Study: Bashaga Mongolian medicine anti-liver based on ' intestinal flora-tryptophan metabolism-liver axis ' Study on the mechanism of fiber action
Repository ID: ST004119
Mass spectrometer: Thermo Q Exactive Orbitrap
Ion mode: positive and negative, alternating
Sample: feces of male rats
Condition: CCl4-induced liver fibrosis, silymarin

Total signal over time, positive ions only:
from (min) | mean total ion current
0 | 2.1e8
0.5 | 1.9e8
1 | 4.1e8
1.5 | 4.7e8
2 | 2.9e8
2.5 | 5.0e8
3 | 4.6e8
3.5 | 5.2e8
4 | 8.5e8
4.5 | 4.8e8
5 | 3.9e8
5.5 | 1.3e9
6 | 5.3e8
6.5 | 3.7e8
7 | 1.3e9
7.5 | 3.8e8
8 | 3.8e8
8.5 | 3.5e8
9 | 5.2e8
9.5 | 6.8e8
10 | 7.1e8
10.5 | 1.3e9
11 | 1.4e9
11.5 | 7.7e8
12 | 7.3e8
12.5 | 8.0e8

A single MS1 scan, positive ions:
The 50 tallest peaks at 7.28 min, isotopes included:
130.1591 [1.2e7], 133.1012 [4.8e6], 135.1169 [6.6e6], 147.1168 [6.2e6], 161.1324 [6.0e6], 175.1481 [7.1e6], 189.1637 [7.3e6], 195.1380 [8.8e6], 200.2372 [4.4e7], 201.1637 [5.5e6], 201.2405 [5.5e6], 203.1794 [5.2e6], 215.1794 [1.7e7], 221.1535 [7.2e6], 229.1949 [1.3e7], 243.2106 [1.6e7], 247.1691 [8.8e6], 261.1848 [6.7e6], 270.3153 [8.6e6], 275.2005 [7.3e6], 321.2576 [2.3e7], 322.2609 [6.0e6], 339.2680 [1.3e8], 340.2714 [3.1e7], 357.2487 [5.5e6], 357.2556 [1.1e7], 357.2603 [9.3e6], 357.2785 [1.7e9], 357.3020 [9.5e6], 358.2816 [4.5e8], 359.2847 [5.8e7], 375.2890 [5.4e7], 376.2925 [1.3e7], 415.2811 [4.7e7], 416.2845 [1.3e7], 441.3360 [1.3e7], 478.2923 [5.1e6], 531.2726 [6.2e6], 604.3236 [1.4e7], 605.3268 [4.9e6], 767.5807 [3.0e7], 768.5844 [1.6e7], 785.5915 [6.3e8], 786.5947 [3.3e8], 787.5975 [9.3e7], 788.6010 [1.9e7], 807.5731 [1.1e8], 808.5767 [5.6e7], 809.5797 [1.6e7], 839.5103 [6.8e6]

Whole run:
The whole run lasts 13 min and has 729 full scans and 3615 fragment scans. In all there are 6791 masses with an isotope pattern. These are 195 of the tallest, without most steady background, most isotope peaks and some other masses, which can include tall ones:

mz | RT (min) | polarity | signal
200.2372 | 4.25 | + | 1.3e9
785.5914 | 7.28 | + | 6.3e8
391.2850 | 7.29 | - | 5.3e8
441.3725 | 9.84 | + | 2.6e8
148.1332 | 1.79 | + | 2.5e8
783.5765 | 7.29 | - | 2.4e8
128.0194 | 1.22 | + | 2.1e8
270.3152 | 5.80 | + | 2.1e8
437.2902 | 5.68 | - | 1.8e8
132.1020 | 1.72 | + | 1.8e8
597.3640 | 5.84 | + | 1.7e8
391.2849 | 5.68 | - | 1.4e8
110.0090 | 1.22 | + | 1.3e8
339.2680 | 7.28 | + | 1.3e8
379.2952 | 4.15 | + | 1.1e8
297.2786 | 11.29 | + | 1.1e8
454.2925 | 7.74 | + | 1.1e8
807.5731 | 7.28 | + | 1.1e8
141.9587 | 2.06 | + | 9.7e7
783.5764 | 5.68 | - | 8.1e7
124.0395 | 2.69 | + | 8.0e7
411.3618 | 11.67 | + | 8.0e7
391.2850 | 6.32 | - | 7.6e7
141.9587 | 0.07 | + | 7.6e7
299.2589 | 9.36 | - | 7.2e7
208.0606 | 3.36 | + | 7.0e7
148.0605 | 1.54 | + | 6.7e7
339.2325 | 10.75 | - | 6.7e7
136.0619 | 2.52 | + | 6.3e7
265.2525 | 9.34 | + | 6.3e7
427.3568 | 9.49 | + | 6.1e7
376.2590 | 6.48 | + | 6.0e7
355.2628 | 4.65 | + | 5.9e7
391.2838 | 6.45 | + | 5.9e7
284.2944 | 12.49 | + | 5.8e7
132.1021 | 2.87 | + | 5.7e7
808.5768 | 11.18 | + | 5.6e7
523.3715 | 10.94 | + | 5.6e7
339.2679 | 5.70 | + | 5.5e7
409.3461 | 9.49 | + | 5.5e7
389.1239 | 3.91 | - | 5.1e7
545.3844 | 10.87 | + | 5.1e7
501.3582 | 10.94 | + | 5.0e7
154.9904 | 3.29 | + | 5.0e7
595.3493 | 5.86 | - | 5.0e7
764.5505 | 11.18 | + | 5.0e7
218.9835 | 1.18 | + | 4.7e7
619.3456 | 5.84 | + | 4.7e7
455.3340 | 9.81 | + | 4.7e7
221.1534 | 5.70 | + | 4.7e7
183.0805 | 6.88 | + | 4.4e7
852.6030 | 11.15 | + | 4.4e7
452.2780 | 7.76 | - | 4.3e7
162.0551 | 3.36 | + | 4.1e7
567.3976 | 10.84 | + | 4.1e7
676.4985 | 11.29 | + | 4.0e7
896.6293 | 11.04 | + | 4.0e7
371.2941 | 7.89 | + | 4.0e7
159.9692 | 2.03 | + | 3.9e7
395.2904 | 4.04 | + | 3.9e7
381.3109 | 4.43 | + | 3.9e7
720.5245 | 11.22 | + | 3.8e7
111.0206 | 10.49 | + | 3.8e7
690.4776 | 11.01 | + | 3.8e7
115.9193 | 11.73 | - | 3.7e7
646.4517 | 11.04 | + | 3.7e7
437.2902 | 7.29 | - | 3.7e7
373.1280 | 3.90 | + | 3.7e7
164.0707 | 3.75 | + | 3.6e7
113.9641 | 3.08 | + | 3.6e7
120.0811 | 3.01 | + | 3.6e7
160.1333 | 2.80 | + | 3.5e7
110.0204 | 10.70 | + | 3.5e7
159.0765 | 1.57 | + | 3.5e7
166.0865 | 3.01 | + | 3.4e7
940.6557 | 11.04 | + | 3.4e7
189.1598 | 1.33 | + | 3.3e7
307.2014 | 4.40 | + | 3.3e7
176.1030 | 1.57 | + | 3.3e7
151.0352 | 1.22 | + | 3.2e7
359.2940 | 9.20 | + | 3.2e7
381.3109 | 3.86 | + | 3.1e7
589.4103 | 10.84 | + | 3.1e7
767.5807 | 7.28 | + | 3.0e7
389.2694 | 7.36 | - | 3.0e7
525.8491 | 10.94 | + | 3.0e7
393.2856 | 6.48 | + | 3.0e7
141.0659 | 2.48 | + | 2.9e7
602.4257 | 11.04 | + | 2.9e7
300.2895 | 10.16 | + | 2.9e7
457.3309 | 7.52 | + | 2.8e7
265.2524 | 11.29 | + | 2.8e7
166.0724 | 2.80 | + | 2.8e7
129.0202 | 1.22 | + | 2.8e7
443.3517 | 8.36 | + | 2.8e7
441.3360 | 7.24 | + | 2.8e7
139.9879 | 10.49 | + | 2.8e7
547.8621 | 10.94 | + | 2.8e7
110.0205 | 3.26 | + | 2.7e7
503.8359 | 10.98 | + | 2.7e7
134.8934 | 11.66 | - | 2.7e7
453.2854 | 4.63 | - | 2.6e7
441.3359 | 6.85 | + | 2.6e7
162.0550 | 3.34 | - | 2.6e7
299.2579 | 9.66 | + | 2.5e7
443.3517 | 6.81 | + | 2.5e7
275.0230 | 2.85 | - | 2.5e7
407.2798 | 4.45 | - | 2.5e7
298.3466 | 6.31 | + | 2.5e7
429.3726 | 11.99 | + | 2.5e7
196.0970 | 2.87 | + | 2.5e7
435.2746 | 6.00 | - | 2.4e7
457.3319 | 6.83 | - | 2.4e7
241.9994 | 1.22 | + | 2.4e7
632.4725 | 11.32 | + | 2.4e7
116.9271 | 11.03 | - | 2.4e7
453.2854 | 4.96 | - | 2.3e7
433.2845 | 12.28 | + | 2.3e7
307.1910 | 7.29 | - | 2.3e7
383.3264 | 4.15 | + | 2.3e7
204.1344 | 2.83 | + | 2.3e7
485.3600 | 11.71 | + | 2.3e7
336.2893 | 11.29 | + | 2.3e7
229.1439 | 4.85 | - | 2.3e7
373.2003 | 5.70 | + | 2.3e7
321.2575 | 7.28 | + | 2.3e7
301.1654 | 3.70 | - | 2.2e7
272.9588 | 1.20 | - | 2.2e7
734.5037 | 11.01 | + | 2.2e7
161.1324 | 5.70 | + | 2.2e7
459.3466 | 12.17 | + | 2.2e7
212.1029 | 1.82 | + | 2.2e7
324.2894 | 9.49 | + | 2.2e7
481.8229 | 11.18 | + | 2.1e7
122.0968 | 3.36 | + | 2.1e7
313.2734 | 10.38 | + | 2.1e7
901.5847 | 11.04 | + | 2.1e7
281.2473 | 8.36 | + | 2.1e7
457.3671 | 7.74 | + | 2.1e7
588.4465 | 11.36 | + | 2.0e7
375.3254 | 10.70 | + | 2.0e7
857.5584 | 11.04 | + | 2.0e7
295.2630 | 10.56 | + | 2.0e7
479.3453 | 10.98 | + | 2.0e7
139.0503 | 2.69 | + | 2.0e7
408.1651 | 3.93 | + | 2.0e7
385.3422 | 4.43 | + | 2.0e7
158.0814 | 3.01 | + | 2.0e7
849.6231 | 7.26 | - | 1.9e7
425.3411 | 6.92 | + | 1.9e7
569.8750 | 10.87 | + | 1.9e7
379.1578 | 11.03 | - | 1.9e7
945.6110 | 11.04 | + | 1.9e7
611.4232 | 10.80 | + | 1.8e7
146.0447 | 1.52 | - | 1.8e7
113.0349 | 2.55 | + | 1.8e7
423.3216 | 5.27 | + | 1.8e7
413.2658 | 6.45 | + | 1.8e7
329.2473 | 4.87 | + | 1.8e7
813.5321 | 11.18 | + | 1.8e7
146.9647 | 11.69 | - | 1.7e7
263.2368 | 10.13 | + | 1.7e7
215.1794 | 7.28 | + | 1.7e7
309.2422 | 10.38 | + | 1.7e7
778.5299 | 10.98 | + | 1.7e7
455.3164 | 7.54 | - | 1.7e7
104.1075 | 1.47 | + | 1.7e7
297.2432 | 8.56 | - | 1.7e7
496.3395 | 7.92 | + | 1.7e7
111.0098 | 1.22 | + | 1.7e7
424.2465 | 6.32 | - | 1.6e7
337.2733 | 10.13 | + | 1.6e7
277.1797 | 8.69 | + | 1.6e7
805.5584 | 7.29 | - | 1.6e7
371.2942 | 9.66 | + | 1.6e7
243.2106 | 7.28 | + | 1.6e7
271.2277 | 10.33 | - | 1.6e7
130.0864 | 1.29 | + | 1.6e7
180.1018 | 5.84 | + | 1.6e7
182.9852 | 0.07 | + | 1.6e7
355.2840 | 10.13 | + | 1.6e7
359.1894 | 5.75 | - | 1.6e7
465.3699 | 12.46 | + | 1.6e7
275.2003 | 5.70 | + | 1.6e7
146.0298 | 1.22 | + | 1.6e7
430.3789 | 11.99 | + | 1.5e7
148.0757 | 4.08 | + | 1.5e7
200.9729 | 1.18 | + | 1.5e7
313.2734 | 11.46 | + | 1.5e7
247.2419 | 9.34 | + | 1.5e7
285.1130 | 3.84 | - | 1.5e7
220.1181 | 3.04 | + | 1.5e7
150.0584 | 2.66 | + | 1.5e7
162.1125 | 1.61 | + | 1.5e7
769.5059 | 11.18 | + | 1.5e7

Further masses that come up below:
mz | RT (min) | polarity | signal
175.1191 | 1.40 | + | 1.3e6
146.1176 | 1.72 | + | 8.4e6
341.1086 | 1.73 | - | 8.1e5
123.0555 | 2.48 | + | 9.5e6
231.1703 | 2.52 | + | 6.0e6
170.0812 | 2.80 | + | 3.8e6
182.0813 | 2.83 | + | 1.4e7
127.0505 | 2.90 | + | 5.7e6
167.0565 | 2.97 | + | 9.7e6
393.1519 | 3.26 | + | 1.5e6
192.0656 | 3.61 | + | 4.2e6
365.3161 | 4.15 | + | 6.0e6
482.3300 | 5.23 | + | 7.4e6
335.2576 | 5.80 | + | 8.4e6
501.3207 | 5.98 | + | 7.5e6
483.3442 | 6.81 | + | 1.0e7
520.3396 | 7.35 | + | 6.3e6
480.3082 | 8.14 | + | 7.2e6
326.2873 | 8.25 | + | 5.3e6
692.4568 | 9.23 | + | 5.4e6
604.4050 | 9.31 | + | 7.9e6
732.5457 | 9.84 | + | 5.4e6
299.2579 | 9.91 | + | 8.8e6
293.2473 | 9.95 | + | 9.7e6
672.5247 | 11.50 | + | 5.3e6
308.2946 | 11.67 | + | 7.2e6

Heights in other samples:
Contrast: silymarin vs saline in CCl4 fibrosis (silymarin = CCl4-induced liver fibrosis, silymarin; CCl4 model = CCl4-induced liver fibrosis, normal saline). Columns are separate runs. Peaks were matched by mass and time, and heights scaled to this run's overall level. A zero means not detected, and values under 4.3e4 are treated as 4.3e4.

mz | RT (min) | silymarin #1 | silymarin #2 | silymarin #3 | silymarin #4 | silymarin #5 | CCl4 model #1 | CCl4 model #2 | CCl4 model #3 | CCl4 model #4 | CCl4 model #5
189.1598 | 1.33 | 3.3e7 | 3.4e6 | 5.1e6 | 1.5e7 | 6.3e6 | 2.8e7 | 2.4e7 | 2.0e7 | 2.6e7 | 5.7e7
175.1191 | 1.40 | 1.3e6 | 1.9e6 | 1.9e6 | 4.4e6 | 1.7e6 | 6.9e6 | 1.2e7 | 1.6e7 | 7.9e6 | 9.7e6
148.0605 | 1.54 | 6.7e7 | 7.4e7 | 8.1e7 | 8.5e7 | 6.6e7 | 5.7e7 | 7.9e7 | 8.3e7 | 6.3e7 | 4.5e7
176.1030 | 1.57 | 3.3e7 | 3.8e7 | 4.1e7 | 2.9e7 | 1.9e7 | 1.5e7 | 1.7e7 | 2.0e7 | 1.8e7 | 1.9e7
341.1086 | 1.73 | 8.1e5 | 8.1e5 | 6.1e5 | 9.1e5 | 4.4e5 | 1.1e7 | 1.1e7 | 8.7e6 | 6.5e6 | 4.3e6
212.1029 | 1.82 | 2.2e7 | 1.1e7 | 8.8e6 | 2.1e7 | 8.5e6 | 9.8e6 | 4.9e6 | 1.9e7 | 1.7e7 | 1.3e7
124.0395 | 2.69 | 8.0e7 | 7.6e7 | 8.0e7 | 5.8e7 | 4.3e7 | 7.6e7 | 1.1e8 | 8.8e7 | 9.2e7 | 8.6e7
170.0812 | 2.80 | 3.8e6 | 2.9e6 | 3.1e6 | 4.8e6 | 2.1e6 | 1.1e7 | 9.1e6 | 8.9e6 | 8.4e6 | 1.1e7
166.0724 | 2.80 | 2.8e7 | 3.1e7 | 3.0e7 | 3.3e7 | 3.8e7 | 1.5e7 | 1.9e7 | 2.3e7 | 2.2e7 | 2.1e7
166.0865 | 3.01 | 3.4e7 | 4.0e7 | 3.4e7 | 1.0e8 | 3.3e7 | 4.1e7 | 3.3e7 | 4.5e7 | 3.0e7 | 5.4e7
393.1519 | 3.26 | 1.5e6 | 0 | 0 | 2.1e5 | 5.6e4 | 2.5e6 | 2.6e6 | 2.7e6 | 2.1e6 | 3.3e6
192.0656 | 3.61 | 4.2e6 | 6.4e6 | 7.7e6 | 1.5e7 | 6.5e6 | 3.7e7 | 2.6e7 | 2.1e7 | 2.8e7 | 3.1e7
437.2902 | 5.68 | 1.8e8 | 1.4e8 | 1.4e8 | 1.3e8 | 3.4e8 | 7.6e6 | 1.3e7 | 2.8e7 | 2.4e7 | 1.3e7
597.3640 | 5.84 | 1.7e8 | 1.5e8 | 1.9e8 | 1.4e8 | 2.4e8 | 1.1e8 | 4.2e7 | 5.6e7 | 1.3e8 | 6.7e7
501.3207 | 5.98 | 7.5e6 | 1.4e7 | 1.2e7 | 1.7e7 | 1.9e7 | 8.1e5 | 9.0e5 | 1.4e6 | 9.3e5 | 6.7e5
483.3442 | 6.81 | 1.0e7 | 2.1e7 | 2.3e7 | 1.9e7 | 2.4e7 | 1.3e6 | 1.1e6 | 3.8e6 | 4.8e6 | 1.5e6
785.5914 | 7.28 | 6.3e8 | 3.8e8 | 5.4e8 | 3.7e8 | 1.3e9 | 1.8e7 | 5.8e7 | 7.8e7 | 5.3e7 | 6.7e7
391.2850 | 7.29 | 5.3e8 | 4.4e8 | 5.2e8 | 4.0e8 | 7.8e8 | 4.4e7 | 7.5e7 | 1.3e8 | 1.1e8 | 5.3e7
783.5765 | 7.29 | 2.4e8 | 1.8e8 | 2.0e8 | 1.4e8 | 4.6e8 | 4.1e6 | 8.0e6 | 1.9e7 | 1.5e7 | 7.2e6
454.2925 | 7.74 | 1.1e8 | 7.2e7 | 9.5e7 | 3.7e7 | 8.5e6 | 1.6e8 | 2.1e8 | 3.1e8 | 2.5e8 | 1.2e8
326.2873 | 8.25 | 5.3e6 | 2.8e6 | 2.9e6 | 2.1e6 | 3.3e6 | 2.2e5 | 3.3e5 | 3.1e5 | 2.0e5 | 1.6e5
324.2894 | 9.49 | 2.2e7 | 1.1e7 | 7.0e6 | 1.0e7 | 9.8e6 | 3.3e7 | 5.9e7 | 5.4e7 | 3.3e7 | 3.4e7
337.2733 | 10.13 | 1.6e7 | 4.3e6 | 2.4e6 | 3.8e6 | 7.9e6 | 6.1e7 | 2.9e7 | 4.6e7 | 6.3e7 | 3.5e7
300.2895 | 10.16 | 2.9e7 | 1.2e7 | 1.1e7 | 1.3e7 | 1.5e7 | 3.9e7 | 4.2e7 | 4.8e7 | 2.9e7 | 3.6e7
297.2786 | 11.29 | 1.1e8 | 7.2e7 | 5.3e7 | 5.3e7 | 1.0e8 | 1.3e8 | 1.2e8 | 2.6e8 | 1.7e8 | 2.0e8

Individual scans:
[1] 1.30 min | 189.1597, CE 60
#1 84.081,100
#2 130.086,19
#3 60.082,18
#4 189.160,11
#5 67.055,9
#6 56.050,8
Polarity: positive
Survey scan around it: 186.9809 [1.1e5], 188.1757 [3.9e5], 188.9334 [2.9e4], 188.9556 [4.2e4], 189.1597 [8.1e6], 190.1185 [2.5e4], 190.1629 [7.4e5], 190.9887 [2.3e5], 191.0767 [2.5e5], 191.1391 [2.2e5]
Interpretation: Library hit: Nepsilon,nepsilon,nepsilon-trimethyllysine; C9H20N2O2; [M+H]+; C[N+](C)(C)CCCCC(N)C(=O)[O-]. Stereochemistry is not determined.
Peaks: 56.050: C3H6N+ | 60.082: C3H10N+ protonated trimethylamine | 67.055: C5H7+ | 84.081: C5H10N+ | 130.086: C6H12NO2+ (loss of C3H9N) | 189.160: precursor

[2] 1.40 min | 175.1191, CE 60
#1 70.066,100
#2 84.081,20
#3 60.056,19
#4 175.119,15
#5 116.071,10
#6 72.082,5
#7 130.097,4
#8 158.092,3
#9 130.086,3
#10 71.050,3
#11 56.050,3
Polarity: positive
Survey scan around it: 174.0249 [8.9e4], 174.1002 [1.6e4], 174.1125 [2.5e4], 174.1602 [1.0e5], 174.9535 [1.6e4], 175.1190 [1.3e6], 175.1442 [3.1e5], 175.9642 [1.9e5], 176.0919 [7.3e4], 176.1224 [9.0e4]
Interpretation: Arginine, C6H14N4O2, [M+H]+, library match (level 2). SMILES N=C(N)NCCCC(N)C(=O)O.
Peaks: 70.066: C4H8N+ | 71.050: C4H7O+ | 72.082: C4H10N+ | 116.071: C5H10NO2+ (loss of CH5N3) | 130.097: C5H12N3O+ (loss of CH3NO) | 175.119: precursor

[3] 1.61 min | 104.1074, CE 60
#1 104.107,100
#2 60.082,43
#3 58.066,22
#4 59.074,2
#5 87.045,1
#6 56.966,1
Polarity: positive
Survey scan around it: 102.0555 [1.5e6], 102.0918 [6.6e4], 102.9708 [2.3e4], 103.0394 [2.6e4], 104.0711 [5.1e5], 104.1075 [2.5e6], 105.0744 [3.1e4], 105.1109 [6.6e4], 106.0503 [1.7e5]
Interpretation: Choline, C[N+](C)(C)CCO; C5H14NO, [M]+. No standard was run. Confidence 0.93.
Candidates for C5H14NO [M]+, with the chance of each: Choline, C[N+](C)(C)CCO (0.93) | not listed (0.07)
Peaks: 58.066: C3H8N+ dimethyliminium | 60.082: C3H10N+ protonated trimethylamine | 104.107: precursor

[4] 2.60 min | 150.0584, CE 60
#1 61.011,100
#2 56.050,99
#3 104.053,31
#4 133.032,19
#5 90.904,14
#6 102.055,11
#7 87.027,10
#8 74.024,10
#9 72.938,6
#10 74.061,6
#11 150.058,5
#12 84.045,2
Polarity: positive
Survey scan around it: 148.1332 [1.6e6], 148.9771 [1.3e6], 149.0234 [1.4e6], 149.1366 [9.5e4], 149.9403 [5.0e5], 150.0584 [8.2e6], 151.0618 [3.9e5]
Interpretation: Methionine, CSCCC(N)C(=O)O; C5H11NO2S, [M+H]+. No standard was run. Confidence 0.91. Class: Carboxylic acids and derivatives.
Candidates for C5H11NO2S [M+H]+, with the chance of each: Methionine, CSCCC(N)C(=O)O (0.91) | not listed (0.09)
Peaks: 56.050: C3H6N+ (loss of C2H6O2S) | 61.011: C2H5S+ (loss of C3H7NO2) | 74.024: C2H4NO2+ (loss of C3H8S) | 74.061: C3H8NO+ (loss of C2H4OS) | 87.027: C4H7S+ (loss of CH5NO2) | 102.055: C4H8NO2+ (loss of CH4S) | 104.053: C4H10NS+ (loss of CH2O2) | 133.032: C5H9O2S+ (loss of NH3) | 150.058: precursor

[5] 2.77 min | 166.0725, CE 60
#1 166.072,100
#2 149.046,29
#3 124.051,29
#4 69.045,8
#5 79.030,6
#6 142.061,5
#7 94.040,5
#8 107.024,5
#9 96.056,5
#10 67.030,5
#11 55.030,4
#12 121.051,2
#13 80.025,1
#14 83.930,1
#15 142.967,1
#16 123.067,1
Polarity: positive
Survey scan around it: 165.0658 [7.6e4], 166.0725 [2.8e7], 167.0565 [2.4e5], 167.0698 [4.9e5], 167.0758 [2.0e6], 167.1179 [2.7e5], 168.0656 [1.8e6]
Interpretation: [M+H]+ of 7-MeG (C6H7N5O); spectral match. Cn1cnc2[nH]c(=N)nc(O)c21 Regioisomers cannot be ruled out by MS2.
Peaks: 55.030: C2H3N2+ | 67.030: C3H3N2+ (loss of C3H5N3O) | 69.045: C3H5N2+ (loss of C3H3N3O) | 79.030: C4H3N2+ (loss of C2H5N3O) | 94.040: C4H4N3+ (loss of C2H4N2O) | 96.056: C4H6N3+ (loss of C2H2N2O) | 107.024: C5H3N2O+ (loss of CH5N3) | 121.051: C5H5N4+ (loss of CH3NO) | 124.051: C5H6N3O+ (loss of CH2N2) | 149.046: C6H5N4O+ (loss of NH3) | 166.072: precursor

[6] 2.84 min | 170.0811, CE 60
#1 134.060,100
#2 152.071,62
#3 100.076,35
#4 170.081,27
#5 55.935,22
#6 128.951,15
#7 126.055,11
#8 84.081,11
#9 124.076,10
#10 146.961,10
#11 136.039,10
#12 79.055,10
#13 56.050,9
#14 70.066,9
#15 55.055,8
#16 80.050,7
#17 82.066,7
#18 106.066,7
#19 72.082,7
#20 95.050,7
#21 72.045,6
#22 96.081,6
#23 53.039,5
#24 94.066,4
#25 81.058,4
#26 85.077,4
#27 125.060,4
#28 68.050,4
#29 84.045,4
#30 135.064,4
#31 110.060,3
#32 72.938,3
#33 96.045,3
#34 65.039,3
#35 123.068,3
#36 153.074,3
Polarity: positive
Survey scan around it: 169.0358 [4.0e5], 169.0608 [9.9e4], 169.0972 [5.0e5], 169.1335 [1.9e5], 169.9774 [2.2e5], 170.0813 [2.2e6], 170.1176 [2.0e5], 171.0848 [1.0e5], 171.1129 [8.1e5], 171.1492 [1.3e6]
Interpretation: [M+H]+ of C8H11NO3, probably pyridoxine, Cc1ncc(CO)c(CO)c1O. Confidence 0.84.
Candidates for C8H11NO3 [M+H]+, with the chance of each: pyridoxine, Cc1ncc(CO)c(CO)c1O (0.84) | not listed (0.16)
Peaks: 53.039: C4H5+ | 55.055: C4H7+ | 56.050: C3H6N+ | 70.066: C4H8N+ | 72.045: C3H6NO+ (loss of C5H6O2) | 72.082: C4H10N+ (loss of C4H2O3) | 79.055: C6H7+ (loss of C2H5NO3) | 80.050: C5H6N+ (loss of C3H6O3) | 82.066: C5H8N+ (loss of C3H4O3) | 84.081: C5H10N+ (loss of C3H2O3) | 94.066: C6H8N+ (loss of C2H4O3) | 95.050: C6H7O+ (loss of C2H5NO2) | 96.081: C6H10N+ (loss of C2H2O3) | 100.076: C5H10NO+ (loss of C3H2O2) | 106.066: C7H8N+ (loss of CH2O2 + H2O) | 124.076: C7H10NO+ (loss of CH2O2) | 126.055: C6H8NO2+ (loss of C2H4O) | 134.060: C8H8NO+ (loss of 2 H2O) | 136.039: C7H6NO2+ | 152.071: C8H10NO2+ (loss of H2O) | 170.081: precursor

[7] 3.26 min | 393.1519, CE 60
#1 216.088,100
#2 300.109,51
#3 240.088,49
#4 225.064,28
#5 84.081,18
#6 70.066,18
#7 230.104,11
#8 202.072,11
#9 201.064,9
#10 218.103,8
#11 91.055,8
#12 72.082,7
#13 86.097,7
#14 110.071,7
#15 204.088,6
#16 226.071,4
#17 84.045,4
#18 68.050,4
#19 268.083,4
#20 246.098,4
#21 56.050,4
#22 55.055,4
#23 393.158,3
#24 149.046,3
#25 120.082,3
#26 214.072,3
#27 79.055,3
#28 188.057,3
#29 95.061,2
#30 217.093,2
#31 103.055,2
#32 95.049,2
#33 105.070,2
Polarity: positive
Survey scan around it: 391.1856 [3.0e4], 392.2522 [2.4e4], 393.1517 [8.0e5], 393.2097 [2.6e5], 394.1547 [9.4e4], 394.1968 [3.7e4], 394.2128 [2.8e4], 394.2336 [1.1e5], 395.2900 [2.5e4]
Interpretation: Tentatively COC(=O)NC(C(=O)OC)C(O)Cc1c(C)nc2n(C)c3nc[nH]c3c(=O)n12 (C16H20N6O6, [M+H]+). Confidence 0.65.
Candidates for C16H20N6O6 [M+H]+, with the chance of each: COC(=O)NC(C(=O)OC)C(O)Cc1c(C)nc2n(C)c3nc[nH]c3c(=O)n12 (0.65) | not listed (0.35)
Peaks: 70.066: C4H8N+ | 72.082: C4H10N+ | 84.081: C5H10N+ | 86.097: C5H12N+ | 91.055: C7H7+ | 110.071: C5H8N3+ | 218.103: C9H16NO5+ | 225.064: C10H11NO5+• | 226.071: C10H12NO5+ | 230.104: C10H16NO5+ | 240.088: C11H14NO5+ | 300.109: C11H16N4O6+• | 393.158: precursor

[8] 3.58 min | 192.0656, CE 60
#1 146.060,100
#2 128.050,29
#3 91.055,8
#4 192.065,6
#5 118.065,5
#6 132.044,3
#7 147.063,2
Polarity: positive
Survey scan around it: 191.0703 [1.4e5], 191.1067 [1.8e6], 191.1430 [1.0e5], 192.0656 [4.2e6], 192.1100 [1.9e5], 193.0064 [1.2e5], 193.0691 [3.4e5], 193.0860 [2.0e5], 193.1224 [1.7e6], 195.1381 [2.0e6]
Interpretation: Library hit: (2-oxo-2,3-dihydro-1H-indol-3-yl)acetic acid; C10H9NO3; [M+H]+; O=C(O)CC1C(=O)Nc2ccccc21. The spectrum does not separate it from 2-oxo-1,2,3,4-tetrahydroquinoline-4-carboxylic acid (O=C1CC(C(=O)O)c2ccccc2N1).
Peaks: 91.055: C7H7+ | 118.065: C8H8N+ (loss of C2H2O3) | 128.050: C9H6N+ (loss of CH2O2 + H2O) | 132.044: C8H6NO+ (loss of C2H4O2) | 146.060: C9H8NO+ (loss of CH2O2) | 192.065: precursor

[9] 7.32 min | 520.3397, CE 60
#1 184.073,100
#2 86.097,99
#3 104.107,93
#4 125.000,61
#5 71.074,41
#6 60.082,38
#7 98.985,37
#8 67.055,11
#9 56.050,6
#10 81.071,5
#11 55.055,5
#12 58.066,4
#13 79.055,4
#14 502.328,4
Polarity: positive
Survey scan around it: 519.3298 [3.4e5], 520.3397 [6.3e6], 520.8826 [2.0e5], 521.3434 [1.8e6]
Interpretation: Lipid: LPC 18:2 (C26H50NO7P, [M+H]+). The chain is known only by its carbons and double bonds.
Peaks: 55.055: C4H7+ | 56.050: C3H6N+ | 60.082: C3H10N+ | 67.055: C5H7+ | 81.071: C6H9+ | 86.097: C5H12N+ | 98.985: H4O4P+ | 104.107: C5H14NO+ | 125.000: C2H6O4P+ | 184.073: C5H15NO4P+

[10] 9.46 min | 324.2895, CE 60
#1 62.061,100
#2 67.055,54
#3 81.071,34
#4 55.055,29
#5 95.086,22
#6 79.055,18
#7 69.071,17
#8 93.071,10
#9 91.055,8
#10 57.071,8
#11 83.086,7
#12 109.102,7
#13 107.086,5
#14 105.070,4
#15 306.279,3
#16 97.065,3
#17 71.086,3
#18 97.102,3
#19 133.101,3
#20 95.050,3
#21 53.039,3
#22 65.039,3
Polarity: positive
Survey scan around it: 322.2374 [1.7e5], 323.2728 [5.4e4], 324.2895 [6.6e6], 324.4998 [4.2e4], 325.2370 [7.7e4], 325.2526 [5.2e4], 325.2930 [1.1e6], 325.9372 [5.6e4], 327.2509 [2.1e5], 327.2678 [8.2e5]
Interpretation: Tentatively the lipid NAE 18:2 (C20H37NO2, [M+H]+). Confidence 0.90.
Peaks: 55.055: C4H7+ | 57.071: C4H9+ | 62.061: C2H8NO+ | 67.055: C5H7+ | 69.071: C5H9+ | 79.055: C6H7+ | 81.071: C6H9+ | 83.086: C6H11+ | 91.055: C7H7+ | 93.071: C7H9+ | 95.086: C7H11+ | 105.070: C8H9+ | 107.086: C8H11+ | 109.102: C8H13+

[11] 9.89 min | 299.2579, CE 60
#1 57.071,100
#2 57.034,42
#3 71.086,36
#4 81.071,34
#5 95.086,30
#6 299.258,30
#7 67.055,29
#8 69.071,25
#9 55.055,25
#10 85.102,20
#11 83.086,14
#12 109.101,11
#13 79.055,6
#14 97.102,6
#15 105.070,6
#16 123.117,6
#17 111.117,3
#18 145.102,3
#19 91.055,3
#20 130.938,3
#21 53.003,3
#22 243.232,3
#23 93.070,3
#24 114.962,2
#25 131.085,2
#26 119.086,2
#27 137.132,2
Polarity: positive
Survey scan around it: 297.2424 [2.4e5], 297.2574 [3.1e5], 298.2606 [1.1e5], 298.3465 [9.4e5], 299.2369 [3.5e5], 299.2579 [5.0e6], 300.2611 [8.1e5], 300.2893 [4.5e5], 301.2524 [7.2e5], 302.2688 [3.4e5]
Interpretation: Tentatively the lipid MG 15:0 (C18H36O4, [M+H-H2O]+). Confidence 0.52.
Peaks: 55.055: C4H7+ | 57.034: C3H5O+ | 57.071: C4H9+ | 67.055: C5H7+ | 69.071: C5H9+ | 71.086: C5H11+ | 79.055: C6H7+ | 81.071: C6H9+ | 83.086: C6H11+ | 85.102: C6H13+ | 95.086: C7H11+ | 97.102: C7H13+ | 105.070: C8H9+ | 109.101: C8H13+ | 123.117: C9H15+ | 299.258: precursor

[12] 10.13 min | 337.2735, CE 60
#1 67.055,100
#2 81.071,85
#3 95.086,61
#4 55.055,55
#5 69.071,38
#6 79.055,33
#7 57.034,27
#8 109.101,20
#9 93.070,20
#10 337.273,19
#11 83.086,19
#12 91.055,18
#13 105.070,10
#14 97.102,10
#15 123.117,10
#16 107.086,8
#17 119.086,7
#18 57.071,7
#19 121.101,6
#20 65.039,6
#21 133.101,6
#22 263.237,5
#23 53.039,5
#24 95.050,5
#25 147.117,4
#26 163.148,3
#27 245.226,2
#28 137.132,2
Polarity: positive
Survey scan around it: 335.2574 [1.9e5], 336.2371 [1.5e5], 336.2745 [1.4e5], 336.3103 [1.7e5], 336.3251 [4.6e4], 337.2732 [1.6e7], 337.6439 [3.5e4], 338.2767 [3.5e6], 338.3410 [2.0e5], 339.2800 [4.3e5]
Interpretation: Likely the lipid MG 18:2 (C21H38O4, [M+H-H2O]+). Confidence 0.70.
Peaks: 53.039: C4H5+ | 55.055: C4H7+ | 57.034: C3H5O+ | 57.071: C4H9+ | 65.039: C5H5+ | 67.055: C5H7+ | 69.071: C5H9+ | 79.055: C6H7+ | 81.071: C6H9+ | 83.086: C6H11+ | 91.055: C7H7+ | 93.070: C7H9+ | 95.050: C6H7O+ | 95.086: C7H11+ | 97.102: C7H13+ | 105.070: C8H9+ | 107.086: C8H11+ | 109.101: C8H13+ | 119.086: C9H11+ | 121.101: C9H13+ | 123.117: C9H15+ | 133.101: C10H13+ | 263.237: C18H31O+ (loss of C3H6O2) | 337.273: precursor

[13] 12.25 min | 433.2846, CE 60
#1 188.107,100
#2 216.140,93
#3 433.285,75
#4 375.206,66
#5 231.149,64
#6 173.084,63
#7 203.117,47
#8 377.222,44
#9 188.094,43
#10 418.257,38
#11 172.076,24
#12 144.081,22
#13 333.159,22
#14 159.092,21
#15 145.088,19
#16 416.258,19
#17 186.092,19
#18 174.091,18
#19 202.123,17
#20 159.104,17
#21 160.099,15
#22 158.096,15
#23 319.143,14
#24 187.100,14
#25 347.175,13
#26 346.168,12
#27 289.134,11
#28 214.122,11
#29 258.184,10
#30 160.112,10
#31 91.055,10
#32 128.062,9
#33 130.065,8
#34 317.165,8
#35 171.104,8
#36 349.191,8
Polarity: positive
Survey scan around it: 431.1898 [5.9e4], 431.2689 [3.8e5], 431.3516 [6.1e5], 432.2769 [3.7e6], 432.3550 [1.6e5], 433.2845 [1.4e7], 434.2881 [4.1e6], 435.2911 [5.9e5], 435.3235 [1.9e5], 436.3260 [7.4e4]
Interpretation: Tentatively CCOc1ccc2c(c1)C(C)=CC(C)(C)N2c1cc(OCC)cc2c1NC(C)(C)C=C2C or a related isomer (C28H36N2O2, [M+H]+). Confidence 0.52.
Candidates for C28H36N2O2 [M+H]+, with the chance of each: CCOc1ccc2c(c1)C(C)=CC(C)(C)N2c1cc(OCC)cc2c1NC(C)(C)C=C2C (0.45) | not listed (0.55)
Peaks: 91.055: C7H7+ | 130.065: C9H8N+ | 144.081: C10H10N+ | 145.088: C10H11N+• | 158.096: C11H12N+ | 159.092: C10H11N2+ | 159.104: C11H13N+• | 160.099: C10H12N2+• | 160.112: C11H14N+ | 172.076: C11H10NO+ | 173.084: C11H11NO+• | 174.091: C11H12NO+ | 186.092: C12H12NO+ | 187.100: C12H13NO+• | 188.107: C12H14NO+ | 202.123: C13H16NO+ | 216.140: C14H18NO+ | 289.134: C19H17N2O+ | 433.285: precursor

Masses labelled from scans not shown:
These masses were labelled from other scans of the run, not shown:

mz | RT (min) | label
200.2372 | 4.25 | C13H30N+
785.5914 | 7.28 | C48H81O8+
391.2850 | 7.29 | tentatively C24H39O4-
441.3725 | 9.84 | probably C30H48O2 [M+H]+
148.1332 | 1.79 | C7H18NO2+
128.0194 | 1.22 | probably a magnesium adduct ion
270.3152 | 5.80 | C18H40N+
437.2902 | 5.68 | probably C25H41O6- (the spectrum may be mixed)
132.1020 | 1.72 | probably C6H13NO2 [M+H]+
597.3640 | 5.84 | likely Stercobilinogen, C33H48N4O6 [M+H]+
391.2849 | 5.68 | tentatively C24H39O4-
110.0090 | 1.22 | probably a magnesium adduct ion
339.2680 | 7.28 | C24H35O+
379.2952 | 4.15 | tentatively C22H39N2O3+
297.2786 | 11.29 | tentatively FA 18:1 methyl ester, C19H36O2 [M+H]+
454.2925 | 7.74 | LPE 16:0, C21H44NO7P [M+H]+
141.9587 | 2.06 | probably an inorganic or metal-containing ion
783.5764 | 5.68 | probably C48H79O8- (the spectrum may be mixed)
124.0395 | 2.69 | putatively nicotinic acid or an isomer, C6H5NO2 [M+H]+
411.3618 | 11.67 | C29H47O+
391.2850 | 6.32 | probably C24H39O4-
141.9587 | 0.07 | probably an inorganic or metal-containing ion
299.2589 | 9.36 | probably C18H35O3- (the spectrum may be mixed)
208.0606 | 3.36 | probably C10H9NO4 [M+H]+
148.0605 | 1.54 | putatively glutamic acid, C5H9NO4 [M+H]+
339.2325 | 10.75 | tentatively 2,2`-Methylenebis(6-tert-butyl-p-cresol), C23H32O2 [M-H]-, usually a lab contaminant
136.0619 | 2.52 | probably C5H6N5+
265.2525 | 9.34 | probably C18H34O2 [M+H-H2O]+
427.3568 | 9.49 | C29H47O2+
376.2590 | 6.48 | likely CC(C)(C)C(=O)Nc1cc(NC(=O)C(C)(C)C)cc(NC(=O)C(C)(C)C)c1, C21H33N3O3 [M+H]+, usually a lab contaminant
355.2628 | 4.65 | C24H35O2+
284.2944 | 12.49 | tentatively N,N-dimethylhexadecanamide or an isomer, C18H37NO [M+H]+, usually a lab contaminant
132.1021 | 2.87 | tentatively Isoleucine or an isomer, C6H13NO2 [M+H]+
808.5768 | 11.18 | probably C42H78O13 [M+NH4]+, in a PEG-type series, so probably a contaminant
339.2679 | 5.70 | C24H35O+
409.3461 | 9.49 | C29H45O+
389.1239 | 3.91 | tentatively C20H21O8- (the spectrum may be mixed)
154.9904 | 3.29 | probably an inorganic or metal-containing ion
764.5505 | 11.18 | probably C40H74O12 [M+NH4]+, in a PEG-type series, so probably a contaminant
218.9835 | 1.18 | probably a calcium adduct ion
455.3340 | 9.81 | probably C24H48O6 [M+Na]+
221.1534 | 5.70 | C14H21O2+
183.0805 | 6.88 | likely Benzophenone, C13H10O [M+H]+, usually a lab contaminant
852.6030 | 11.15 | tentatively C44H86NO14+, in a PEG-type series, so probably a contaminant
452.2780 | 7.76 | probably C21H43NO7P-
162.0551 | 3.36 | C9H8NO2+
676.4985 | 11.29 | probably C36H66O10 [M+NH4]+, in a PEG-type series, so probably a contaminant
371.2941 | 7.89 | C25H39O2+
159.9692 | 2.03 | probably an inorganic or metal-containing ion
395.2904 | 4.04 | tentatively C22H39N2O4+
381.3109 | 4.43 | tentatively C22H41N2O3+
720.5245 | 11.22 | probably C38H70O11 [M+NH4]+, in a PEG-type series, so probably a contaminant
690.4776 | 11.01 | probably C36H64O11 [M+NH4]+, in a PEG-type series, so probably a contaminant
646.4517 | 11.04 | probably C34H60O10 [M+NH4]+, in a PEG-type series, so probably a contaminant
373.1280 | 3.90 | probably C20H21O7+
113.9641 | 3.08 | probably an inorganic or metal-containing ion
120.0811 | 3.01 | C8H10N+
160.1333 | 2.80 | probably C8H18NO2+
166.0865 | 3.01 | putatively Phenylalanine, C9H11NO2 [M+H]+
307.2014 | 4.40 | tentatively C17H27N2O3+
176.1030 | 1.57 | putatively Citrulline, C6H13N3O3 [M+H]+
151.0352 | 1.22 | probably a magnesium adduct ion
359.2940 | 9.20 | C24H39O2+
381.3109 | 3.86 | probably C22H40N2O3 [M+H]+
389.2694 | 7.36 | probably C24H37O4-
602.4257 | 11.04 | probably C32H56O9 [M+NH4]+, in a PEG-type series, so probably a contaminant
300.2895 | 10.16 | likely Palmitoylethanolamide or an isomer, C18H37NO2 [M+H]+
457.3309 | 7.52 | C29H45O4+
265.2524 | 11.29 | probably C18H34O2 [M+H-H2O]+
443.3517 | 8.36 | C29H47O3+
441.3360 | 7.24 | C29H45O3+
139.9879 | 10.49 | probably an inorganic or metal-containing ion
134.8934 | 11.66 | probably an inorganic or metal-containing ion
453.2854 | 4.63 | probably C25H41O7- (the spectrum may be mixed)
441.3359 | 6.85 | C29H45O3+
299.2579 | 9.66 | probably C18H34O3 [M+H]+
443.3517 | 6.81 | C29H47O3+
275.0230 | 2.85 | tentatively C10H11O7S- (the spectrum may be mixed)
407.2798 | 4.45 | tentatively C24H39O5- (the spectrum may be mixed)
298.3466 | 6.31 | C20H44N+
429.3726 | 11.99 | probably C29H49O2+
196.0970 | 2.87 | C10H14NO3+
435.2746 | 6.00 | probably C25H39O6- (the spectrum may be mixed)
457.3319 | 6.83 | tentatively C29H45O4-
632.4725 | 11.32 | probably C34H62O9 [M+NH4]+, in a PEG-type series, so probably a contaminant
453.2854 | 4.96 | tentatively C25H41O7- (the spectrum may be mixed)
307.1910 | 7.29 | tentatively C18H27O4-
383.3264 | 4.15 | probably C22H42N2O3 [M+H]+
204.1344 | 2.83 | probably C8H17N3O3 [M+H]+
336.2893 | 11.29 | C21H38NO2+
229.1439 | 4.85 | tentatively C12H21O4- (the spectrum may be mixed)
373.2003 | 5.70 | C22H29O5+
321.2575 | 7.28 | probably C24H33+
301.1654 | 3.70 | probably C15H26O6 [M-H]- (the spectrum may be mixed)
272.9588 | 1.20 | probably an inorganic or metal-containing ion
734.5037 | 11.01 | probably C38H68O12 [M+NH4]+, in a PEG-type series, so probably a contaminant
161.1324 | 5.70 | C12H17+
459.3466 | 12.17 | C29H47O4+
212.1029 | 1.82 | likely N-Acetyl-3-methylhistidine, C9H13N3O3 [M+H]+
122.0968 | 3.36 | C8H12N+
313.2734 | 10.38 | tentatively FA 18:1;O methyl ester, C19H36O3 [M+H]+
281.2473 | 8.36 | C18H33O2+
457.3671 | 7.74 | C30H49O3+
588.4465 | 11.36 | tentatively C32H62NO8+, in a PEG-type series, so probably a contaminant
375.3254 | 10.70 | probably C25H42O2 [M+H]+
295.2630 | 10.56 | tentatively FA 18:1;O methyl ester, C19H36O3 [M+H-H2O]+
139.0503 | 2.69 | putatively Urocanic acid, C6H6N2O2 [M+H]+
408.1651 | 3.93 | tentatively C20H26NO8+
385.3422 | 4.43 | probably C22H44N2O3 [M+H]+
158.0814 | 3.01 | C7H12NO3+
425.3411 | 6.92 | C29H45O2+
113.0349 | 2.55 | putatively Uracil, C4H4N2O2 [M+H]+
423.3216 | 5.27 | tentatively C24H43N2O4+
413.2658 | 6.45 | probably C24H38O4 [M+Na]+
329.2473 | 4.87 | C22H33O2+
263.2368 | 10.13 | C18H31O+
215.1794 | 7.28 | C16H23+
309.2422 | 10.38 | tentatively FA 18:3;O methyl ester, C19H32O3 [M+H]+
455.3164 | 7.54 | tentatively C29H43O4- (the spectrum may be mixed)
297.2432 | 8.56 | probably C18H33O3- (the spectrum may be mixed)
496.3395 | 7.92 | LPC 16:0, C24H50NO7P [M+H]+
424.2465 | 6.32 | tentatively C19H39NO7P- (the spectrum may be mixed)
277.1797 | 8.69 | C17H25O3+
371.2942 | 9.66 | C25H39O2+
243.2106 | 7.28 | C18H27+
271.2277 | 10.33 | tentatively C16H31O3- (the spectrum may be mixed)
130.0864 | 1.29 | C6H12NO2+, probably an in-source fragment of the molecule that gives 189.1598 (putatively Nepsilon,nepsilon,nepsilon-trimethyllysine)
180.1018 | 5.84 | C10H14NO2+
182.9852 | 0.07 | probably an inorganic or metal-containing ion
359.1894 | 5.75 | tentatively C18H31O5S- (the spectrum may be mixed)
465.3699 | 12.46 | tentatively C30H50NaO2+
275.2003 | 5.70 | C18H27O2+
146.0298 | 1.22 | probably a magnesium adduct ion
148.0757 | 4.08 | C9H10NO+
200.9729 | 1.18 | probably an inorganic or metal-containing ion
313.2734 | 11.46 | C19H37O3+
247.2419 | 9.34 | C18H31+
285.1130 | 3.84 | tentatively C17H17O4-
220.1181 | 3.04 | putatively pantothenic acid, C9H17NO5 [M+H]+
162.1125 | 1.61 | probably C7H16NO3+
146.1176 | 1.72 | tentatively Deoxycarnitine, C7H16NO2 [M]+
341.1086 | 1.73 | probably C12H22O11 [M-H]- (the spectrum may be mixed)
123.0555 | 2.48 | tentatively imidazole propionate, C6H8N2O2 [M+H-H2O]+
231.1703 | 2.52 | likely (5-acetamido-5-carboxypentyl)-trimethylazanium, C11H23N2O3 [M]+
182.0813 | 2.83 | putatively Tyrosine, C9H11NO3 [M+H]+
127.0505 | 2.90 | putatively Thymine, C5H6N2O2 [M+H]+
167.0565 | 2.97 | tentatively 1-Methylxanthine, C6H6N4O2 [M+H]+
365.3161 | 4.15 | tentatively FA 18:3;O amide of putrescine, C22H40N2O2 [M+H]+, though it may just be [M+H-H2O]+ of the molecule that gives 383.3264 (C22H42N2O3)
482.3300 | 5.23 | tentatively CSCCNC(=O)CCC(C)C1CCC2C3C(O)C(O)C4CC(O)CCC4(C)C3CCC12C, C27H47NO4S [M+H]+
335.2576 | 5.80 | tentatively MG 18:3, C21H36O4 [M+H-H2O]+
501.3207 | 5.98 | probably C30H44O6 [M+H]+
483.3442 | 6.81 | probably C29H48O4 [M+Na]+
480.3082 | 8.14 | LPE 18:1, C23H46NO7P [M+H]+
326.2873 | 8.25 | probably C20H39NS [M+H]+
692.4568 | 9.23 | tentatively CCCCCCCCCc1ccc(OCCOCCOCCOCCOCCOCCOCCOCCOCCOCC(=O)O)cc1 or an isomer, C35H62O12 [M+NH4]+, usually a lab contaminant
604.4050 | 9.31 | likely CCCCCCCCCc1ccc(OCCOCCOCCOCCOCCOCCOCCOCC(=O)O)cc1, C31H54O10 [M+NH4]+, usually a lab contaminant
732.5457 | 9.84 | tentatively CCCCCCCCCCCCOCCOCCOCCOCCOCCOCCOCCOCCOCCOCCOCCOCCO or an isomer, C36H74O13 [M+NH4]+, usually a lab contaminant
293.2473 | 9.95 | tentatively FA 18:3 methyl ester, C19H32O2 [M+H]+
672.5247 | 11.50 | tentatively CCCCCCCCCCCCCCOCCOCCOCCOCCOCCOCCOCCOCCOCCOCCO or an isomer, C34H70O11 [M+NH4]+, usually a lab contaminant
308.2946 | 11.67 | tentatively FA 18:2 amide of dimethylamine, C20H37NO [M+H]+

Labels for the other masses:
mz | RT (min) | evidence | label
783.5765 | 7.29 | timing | probably [2M-H]- of the molecule that gives 391.2850 (tentatively C24H40O4)
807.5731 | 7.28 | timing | probably [M+Na]+ of the molecule that gives 785.5914 (C48H80O8)
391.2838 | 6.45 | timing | probably [M+H]+ of the molecule that gives 413.2658 (C24H38O4)
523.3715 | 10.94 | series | probably a PEG-type polymer or detergent, one of a series 44.026 Da apart in neutral mass
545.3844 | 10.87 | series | probably a PEG-type polymer or detergent, one of a series 44.026 Da apart in neutral mass
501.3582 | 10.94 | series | probably a PEG-type polymer or detergent, one of a series 44.026 Da apart in neutral mass
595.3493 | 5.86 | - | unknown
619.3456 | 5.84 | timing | probably [M+Na]+ of the molecule that gives 597.3640 (likely Stercobilinogen)
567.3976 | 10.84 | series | probably a PEG-type polymer or detergent, one of a series 44.026 Da apart in neutral mass
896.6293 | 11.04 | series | probably a PEG-type polymer or detergent, one of a series 44.026 Da apart in neutral mass
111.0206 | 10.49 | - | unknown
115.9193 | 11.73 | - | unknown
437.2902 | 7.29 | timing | probably [M+HCOO]- of the molecule that gives 391.2850 (tentatively C24H40O4)
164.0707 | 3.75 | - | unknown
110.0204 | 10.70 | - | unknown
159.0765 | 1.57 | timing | probably [M+H-NH3]+ of the molecule that gives 176.1030 (putatively Citrulline)
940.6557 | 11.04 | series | probably a PEG-type polymer or detergent, one of a series 44.026 Da apart in neutral mass
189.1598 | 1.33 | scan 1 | putatively Nepsilon,nepsilon,nepsilon-trimethyllysine, C9H20N2O2 [M+H]+
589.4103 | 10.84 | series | probably a PEG-type polymer or detergent, one of a series 44.026 Da apart in neutral mass
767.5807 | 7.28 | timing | probably [M+H-H2O]+ of the molecule that gives 785.5914 (C48H80O8)
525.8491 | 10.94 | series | probably a PEG-type polymer or detergent, one of a series 44.026 Da apart in neutral mass
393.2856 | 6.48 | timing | probably [M+NH4]+ of the molecule that gives 376.2590 (C21H33N3O3), usually a lab contaminant
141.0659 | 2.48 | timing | probably [M+H]+ of the molecule that gives 123.0555 (tentatively imidazole propionate)
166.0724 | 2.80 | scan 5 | putatively 7-MeG, C6H7N5O [M+H]+
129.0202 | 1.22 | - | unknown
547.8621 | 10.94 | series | probably a PEG-type polymer or detergent, one of a series 44.026 Da apart in neutral mass
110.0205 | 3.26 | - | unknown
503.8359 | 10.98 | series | probably a PEG-type polymer or detergent, one of a series 44.026 Da apart in neutral mass
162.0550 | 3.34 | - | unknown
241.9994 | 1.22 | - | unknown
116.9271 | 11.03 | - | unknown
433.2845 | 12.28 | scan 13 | tentatively CCOc1ccc2c(c1)C(C)=CC(C)(C)N2c1cc(OCC)cc2c1NC(C)(C)C=C2C or an isomer, C28H36N2O2 [M+H]+, usually a lab contaminant
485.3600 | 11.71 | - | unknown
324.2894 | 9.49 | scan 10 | tentatively NAE 18:2, C20H37NO2 [M+H]+
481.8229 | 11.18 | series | probably a PEG-type polymer or detergent, one of a series 44.026 Da apart in neutral mass
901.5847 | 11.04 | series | probably a PEG-type polymer or detergent, one of a series 44.026 Da apart in neutral mass
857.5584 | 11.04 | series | probably a PEG-type polymer or detergent, one of a series 44.026 Da apart in neutral mass
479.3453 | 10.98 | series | probably a PEG-type polymer or detergent, one of a series 44.026 Da apart in neutral mass
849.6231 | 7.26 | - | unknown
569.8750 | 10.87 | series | probably a PEG-type polymer or detergent, one of a series 44.026 Da apart in neutral mass
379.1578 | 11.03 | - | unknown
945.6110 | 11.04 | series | probably a PEG-type polymer or detergent, one of a series 44.026 Da apart in neutral mass
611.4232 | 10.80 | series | probably a PEG-type polymer or detergent, one of a series 44.026 Da apart in neutral mass
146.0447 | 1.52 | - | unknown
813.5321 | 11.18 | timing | probably [M+Na]+ of the molecule that gives 808.5768 (C42H78O13), in a PEG-type series, so probably a contaminant
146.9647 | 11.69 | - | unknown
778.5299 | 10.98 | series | probably a PEG-type polymer or detergent, one of a series 44.026 Da apart in neutral mass
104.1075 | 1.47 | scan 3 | Choline, C5H14NO [M]+
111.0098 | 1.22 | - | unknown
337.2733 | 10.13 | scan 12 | likely MG 18:2, C21H38O4 [M+H-H2O]+
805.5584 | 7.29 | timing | probably [2M+Na-2H]- of the molecule that gives 391.2850 (tentatively C24H40O4)
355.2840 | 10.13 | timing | probably [M+H]+ of the molecule that gives 337.2733 (likely MG 18:2)
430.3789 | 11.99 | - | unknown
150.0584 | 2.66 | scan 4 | Methionine, C5H11NO2S [M+H]+
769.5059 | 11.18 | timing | probably [M+Na]+ of the molecule that gives 764.5505 (C40H74O12), in a PEG-type series, so probably a contaminant
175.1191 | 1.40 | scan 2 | putatively Arginine, C6H14N4O2 [M+H]+
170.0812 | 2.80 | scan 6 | likely pyridoxine, C8H11NO3 [M+H]+
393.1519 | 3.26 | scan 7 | tentatively COC(=O)NC(C(=O)OC)C(O)Cc1c(C)nc2n(C)c3nc[nH]c3c(=O)n12, C16H20N6O6 [M+H]+
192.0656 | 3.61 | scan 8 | putatively (2-oxo-2,3-dihydro-1H-indol-3-yl)acetic acid or an isomer, C10H9NO3 [M+H]+
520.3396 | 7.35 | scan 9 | LPC 18:2, C26H50NO7P [M+H]+
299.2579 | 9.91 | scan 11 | tentatively MG 15:0, C18H36O4 [M+H-H2O]+

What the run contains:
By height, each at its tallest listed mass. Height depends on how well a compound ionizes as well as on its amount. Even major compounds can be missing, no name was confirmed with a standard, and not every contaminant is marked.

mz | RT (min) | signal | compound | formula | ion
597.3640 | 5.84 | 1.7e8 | likely Stercobilinogen | C33H48N4O6 | [M+H]+
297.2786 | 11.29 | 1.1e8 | tentatively FA 18:1 methyl ester | C19H36O2 | [M+H]+
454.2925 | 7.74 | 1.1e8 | LPE 16:0 | C21H44NO7P | [M+H]+
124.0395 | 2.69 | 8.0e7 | putatively nicotinic acid or an isomer | C6H5NO2 | [M+H]+
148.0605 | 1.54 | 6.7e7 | putatively glutamic acid | C5H9NO4 | [M+H]+
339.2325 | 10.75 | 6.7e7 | tentatively 2,2`-Methylenebis(6-tert-butyl-p-cresol), usually a lab contaminant | C23H32O2 | [M-H]-
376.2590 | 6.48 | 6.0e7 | likely CC(C)(C)C(=O)Nc1cc(NC(=O)C(C)(C)C)cc(NC(=O)C(C)(C)C)c1, usually a lab contaminant | C21H33N3O3 | [M+H]+
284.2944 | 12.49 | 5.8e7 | tentatively N,N-dimethylhexadecanamide or an isomer, usually a lab contaminant | C18H37NO | [M+H]+
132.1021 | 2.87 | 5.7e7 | tentatively Isoleucine or an isomer | C6H13NO2 | [M+H]+
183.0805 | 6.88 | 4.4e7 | likely Benzophenone, usually a lab contaminant | C13H10O | [M+H]+
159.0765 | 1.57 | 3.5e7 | putatively Citrulline | C6H13N3O3 | probably [M+H-NH3]+
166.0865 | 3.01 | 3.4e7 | putatively Phenylalanine | C9H11NO2 | [M+H]+
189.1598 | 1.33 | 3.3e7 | putatively Nepsilon,nepsilon,nepsilon-trimethyllysine | C9H20N2O2 | [M+H]+
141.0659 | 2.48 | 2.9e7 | tentatively imidazole propionate | C6H8N2O2 | probably [M+H]+
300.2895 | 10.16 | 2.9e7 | likely Palmitoylethanolamide or an isomer | C18H37NO2 | [M+H]+
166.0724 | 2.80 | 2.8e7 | putatively 7-MeG | C6H7N5O | [M+H]+
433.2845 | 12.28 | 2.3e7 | tentatively CCOc1ccc2c(c1)C(C)=CC(C)(C)N2c1cc(OCC)cc2c1NC(C)(C)C=C2C or an isomer, usually a lab contaminant | C28H36N2O2 | [M+H]+
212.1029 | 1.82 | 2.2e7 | likely N-Acetyl-3-methylhistidine | C9H13N3O3 | [M+H]+
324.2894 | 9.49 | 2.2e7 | tentatively NAE 18:2 | C20H37NO2 | [M+H]+
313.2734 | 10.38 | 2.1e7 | tentatively FA 18:1;O methyl ester | C19H36O3 | [M+H]+
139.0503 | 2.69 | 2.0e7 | putatively Urocanic acid | C6H6N2O2 | [M+H]+
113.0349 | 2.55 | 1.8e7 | putatively Uracil | C4H4N2O2 | [M+H]+
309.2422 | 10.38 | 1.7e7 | tentatively FA 18:3;O methyl ester | C19H32O3 | [M+H]+
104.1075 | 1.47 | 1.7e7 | Choline | C5H14NO | [M]+
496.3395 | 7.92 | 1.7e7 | LPC 16:0 | C24H50NO7P | [M+H]+
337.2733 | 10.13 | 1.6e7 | likely MG 18:2 | C21H38O4 | [M+H-H2O]+
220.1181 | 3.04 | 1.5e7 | putatively pantothenic acid | C9H17NO5 | [M+H]+
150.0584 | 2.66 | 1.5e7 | Methionine | C5H11NO2S | [M+H]+
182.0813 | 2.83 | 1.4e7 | putatively Tyrosine | C9H11NO3 | [M+H]+
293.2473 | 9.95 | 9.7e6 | tentatively FA 18:3 methyl ester | C19H32O2 | [M+H]+
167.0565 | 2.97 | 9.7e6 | tentatively 1-Methylxanthine | C6H6N4O2 | [M+H]+
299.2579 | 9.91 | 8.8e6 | tentatively MG 15:0 | C18H36O4 | [M+H-H2O]+
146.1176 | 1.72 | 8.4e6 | tentatively Deoxycarnitine | C7H16NO2 | [M]+
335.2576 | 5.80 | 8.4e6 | tentatively MG 18:3 | C21H36O4 | [M+H-H2O]+
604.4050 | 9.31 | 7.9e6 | likely CCCCCCCCCc1ccc(OCCOCCOCCOCCOCCOCCOCCOCC(=O)O)cc1, usually a lab contaminant | C31H54O10 | [M+NH4]+
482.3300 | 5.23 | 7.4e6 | tentatively CSCCNC(=O)CCC(C)C1CCC2C3C(O)C(O)C4CC(O)CCC4(C)C3CCC12C | C27H47NO4S | [M+H]+
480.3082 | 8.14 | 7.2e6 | LPE 18:1 | C23H46NO7P | [M+H]+
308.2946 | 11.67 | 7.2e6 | tentatively FA 18:2 amide of dimethylamine | C20H37NO | [M+H]+
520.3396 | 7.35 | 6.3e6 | LPC 18:2 | C26H50NO7P | [M+H]+
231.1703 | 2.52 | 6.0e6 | likely (5-acetamido-5-carboxypentyl)-trimethylazanium | C11H23N2O3 | [M]+
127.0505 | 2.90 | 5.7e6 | putatively Thymine | C5H6N2O2 | [M+H]+
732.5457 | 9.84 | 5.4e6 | tentatively CCCCCCCCCCCCOCCOCCOCCOCCOCCOCCOCCOCCOCCOCCOCCOCCO or an isomer, usually a lab contaminant | C36H74O13 | [M+NH4]+
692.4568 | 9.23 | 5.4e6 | tentatively CCCCCCCCCc1ccc(OCCOCCOCCOCCOCCOCCOCCOCCOCCOCC(=O)O)cc1 or an isomer, usually a lab contaminant | C35H62O12 | [M+NH4]+
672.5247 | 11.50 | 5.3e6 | tentatively CCCCCCCCCCCCCCOCCOCCOCCOCCOCCOCCOCCOCCOCCOCCO or an isomer, usually a lab contaminant | C34H70O11 | [M+NH4]+

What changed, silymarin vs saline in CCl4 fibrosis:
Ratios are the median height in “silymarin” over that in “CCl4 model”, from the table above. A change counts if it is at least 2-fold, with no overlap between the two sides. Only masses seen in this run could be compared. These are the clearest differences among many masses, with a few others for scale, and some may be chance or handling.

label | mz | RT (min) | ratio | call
probably [2M-H]- of the molecule that gives 391.2850 (tentatively C24H40O4) | 783.5765 | 7.29 | 25 | up in silymarin
probably C30H44O6 [M+H]+ | 501.3207 | 5.98 | 16 | up in silymarin
probably C29H48O4 [M+Na]+ | 483.3442 | 6.81 | 14 | up in silymarin
probably C20H39NS [M+H]+ | 326.2873 | 8.25 | 13 | up in silymarin
probably C25H41O6- (the spectrum may be mixed) | 437.2902 | 5.68 | 11 | up in silymarin
C48H81O8+ | 785.5914 | 7.28 | 9.3 | up in silymarin
tentatively C24H39O4- | 391.2850 | 7.29 | 6.9 | up in silymarin
likely Stercobilinogen, C33H48N4O6 [M+H]+ | 597.3640 | 5.84 | 2.5 | up in silymarin
putatively Citrulline, C6H13N3O3 [M+H]+ | 176.1030 | 1.57 | 1.8 | no clear difference
putatively 7-MeG, C6H7N5O [M+H]+ | 166.0724 | 2.80 | 1.48 | no clear difference
putatively glutamic acid, C5H9NO4 [M+H]+ | 148.0605 | 1.54 | 1.2 | no clear difference
putatively nicotinic acid or an isomer, C6H5NO2 [M+H]+ | 124.0395 | 2.69 | 0.86 | no clear difference
likely N-Acetyl-3-methylhistidine, C9H13N3O3 [M+H]+ | 212.1029 | 1.82 | 0.85 | no clear difference
putatively Phenylalanine, C9H11NO2 [M+H]+ | 166.0865 | 3.01 | 0.83 | no clear difference
tentatively FA 18:1 methyl ester, C19H36O2 [M+H]+ | 297.2786 | 11.29 | 0.42 | down in silymarin
LPE 16:0, C21H44NO7P [M+H]+ | 454.2925 | 7.74 | 0.34 | down in silymarin
likely pyridoxine, C8H11NO3 [M+H]+ | 170.0812 | 2.80 | 0.34 | down in silymarin
likely Palmitoylethanolamide or an isomer, C18H37NO2 [M+H]+ | 300.2895 | 10.16 | 0.33 | no clear difference
tentatively NAE 18:2, C20H37NO2 [M+H]+ | 324.2894 | 9.49 | 0.29 | down in silymarin
putatively Nepsilon,nepsilon,nepsilon-trimethyllysine, C9H20N2O2 [M+H]+ | 189.1598 | 1.33 | 0.24 | no clear difference
putatively (2-oxo-2,3-dihydro-1H-indol-3-yl)acetic acid or an isomer, C10H9NO3 [M+H]+ | 192.0656 | 3.61 | 0.23 | down in silymarin
putatively Arginine, C6H14N4O2 [M+H]+ | 175.1191 | 1.40 | 0.2 | down in silymarin
likely MG 18:2, C21H38O4 [M+H-H2O]+ | 337.2733 | 10.13 | 0.093 | down in silymarin
probably C12H22O11 [M-H]- (the spectrum may be mixed) | 341.1086 | 1.73 | 0.093 | down in silymarin
tentatively COC(=O)NC(C(=O)OC)C(O)Cc1c(C)nc2n(C)c3nc[nH]c3c(=O)n12, C16H20N6O6 [M+H]+ | 393.1519 | 3.26 | 0.022 | down in silymarin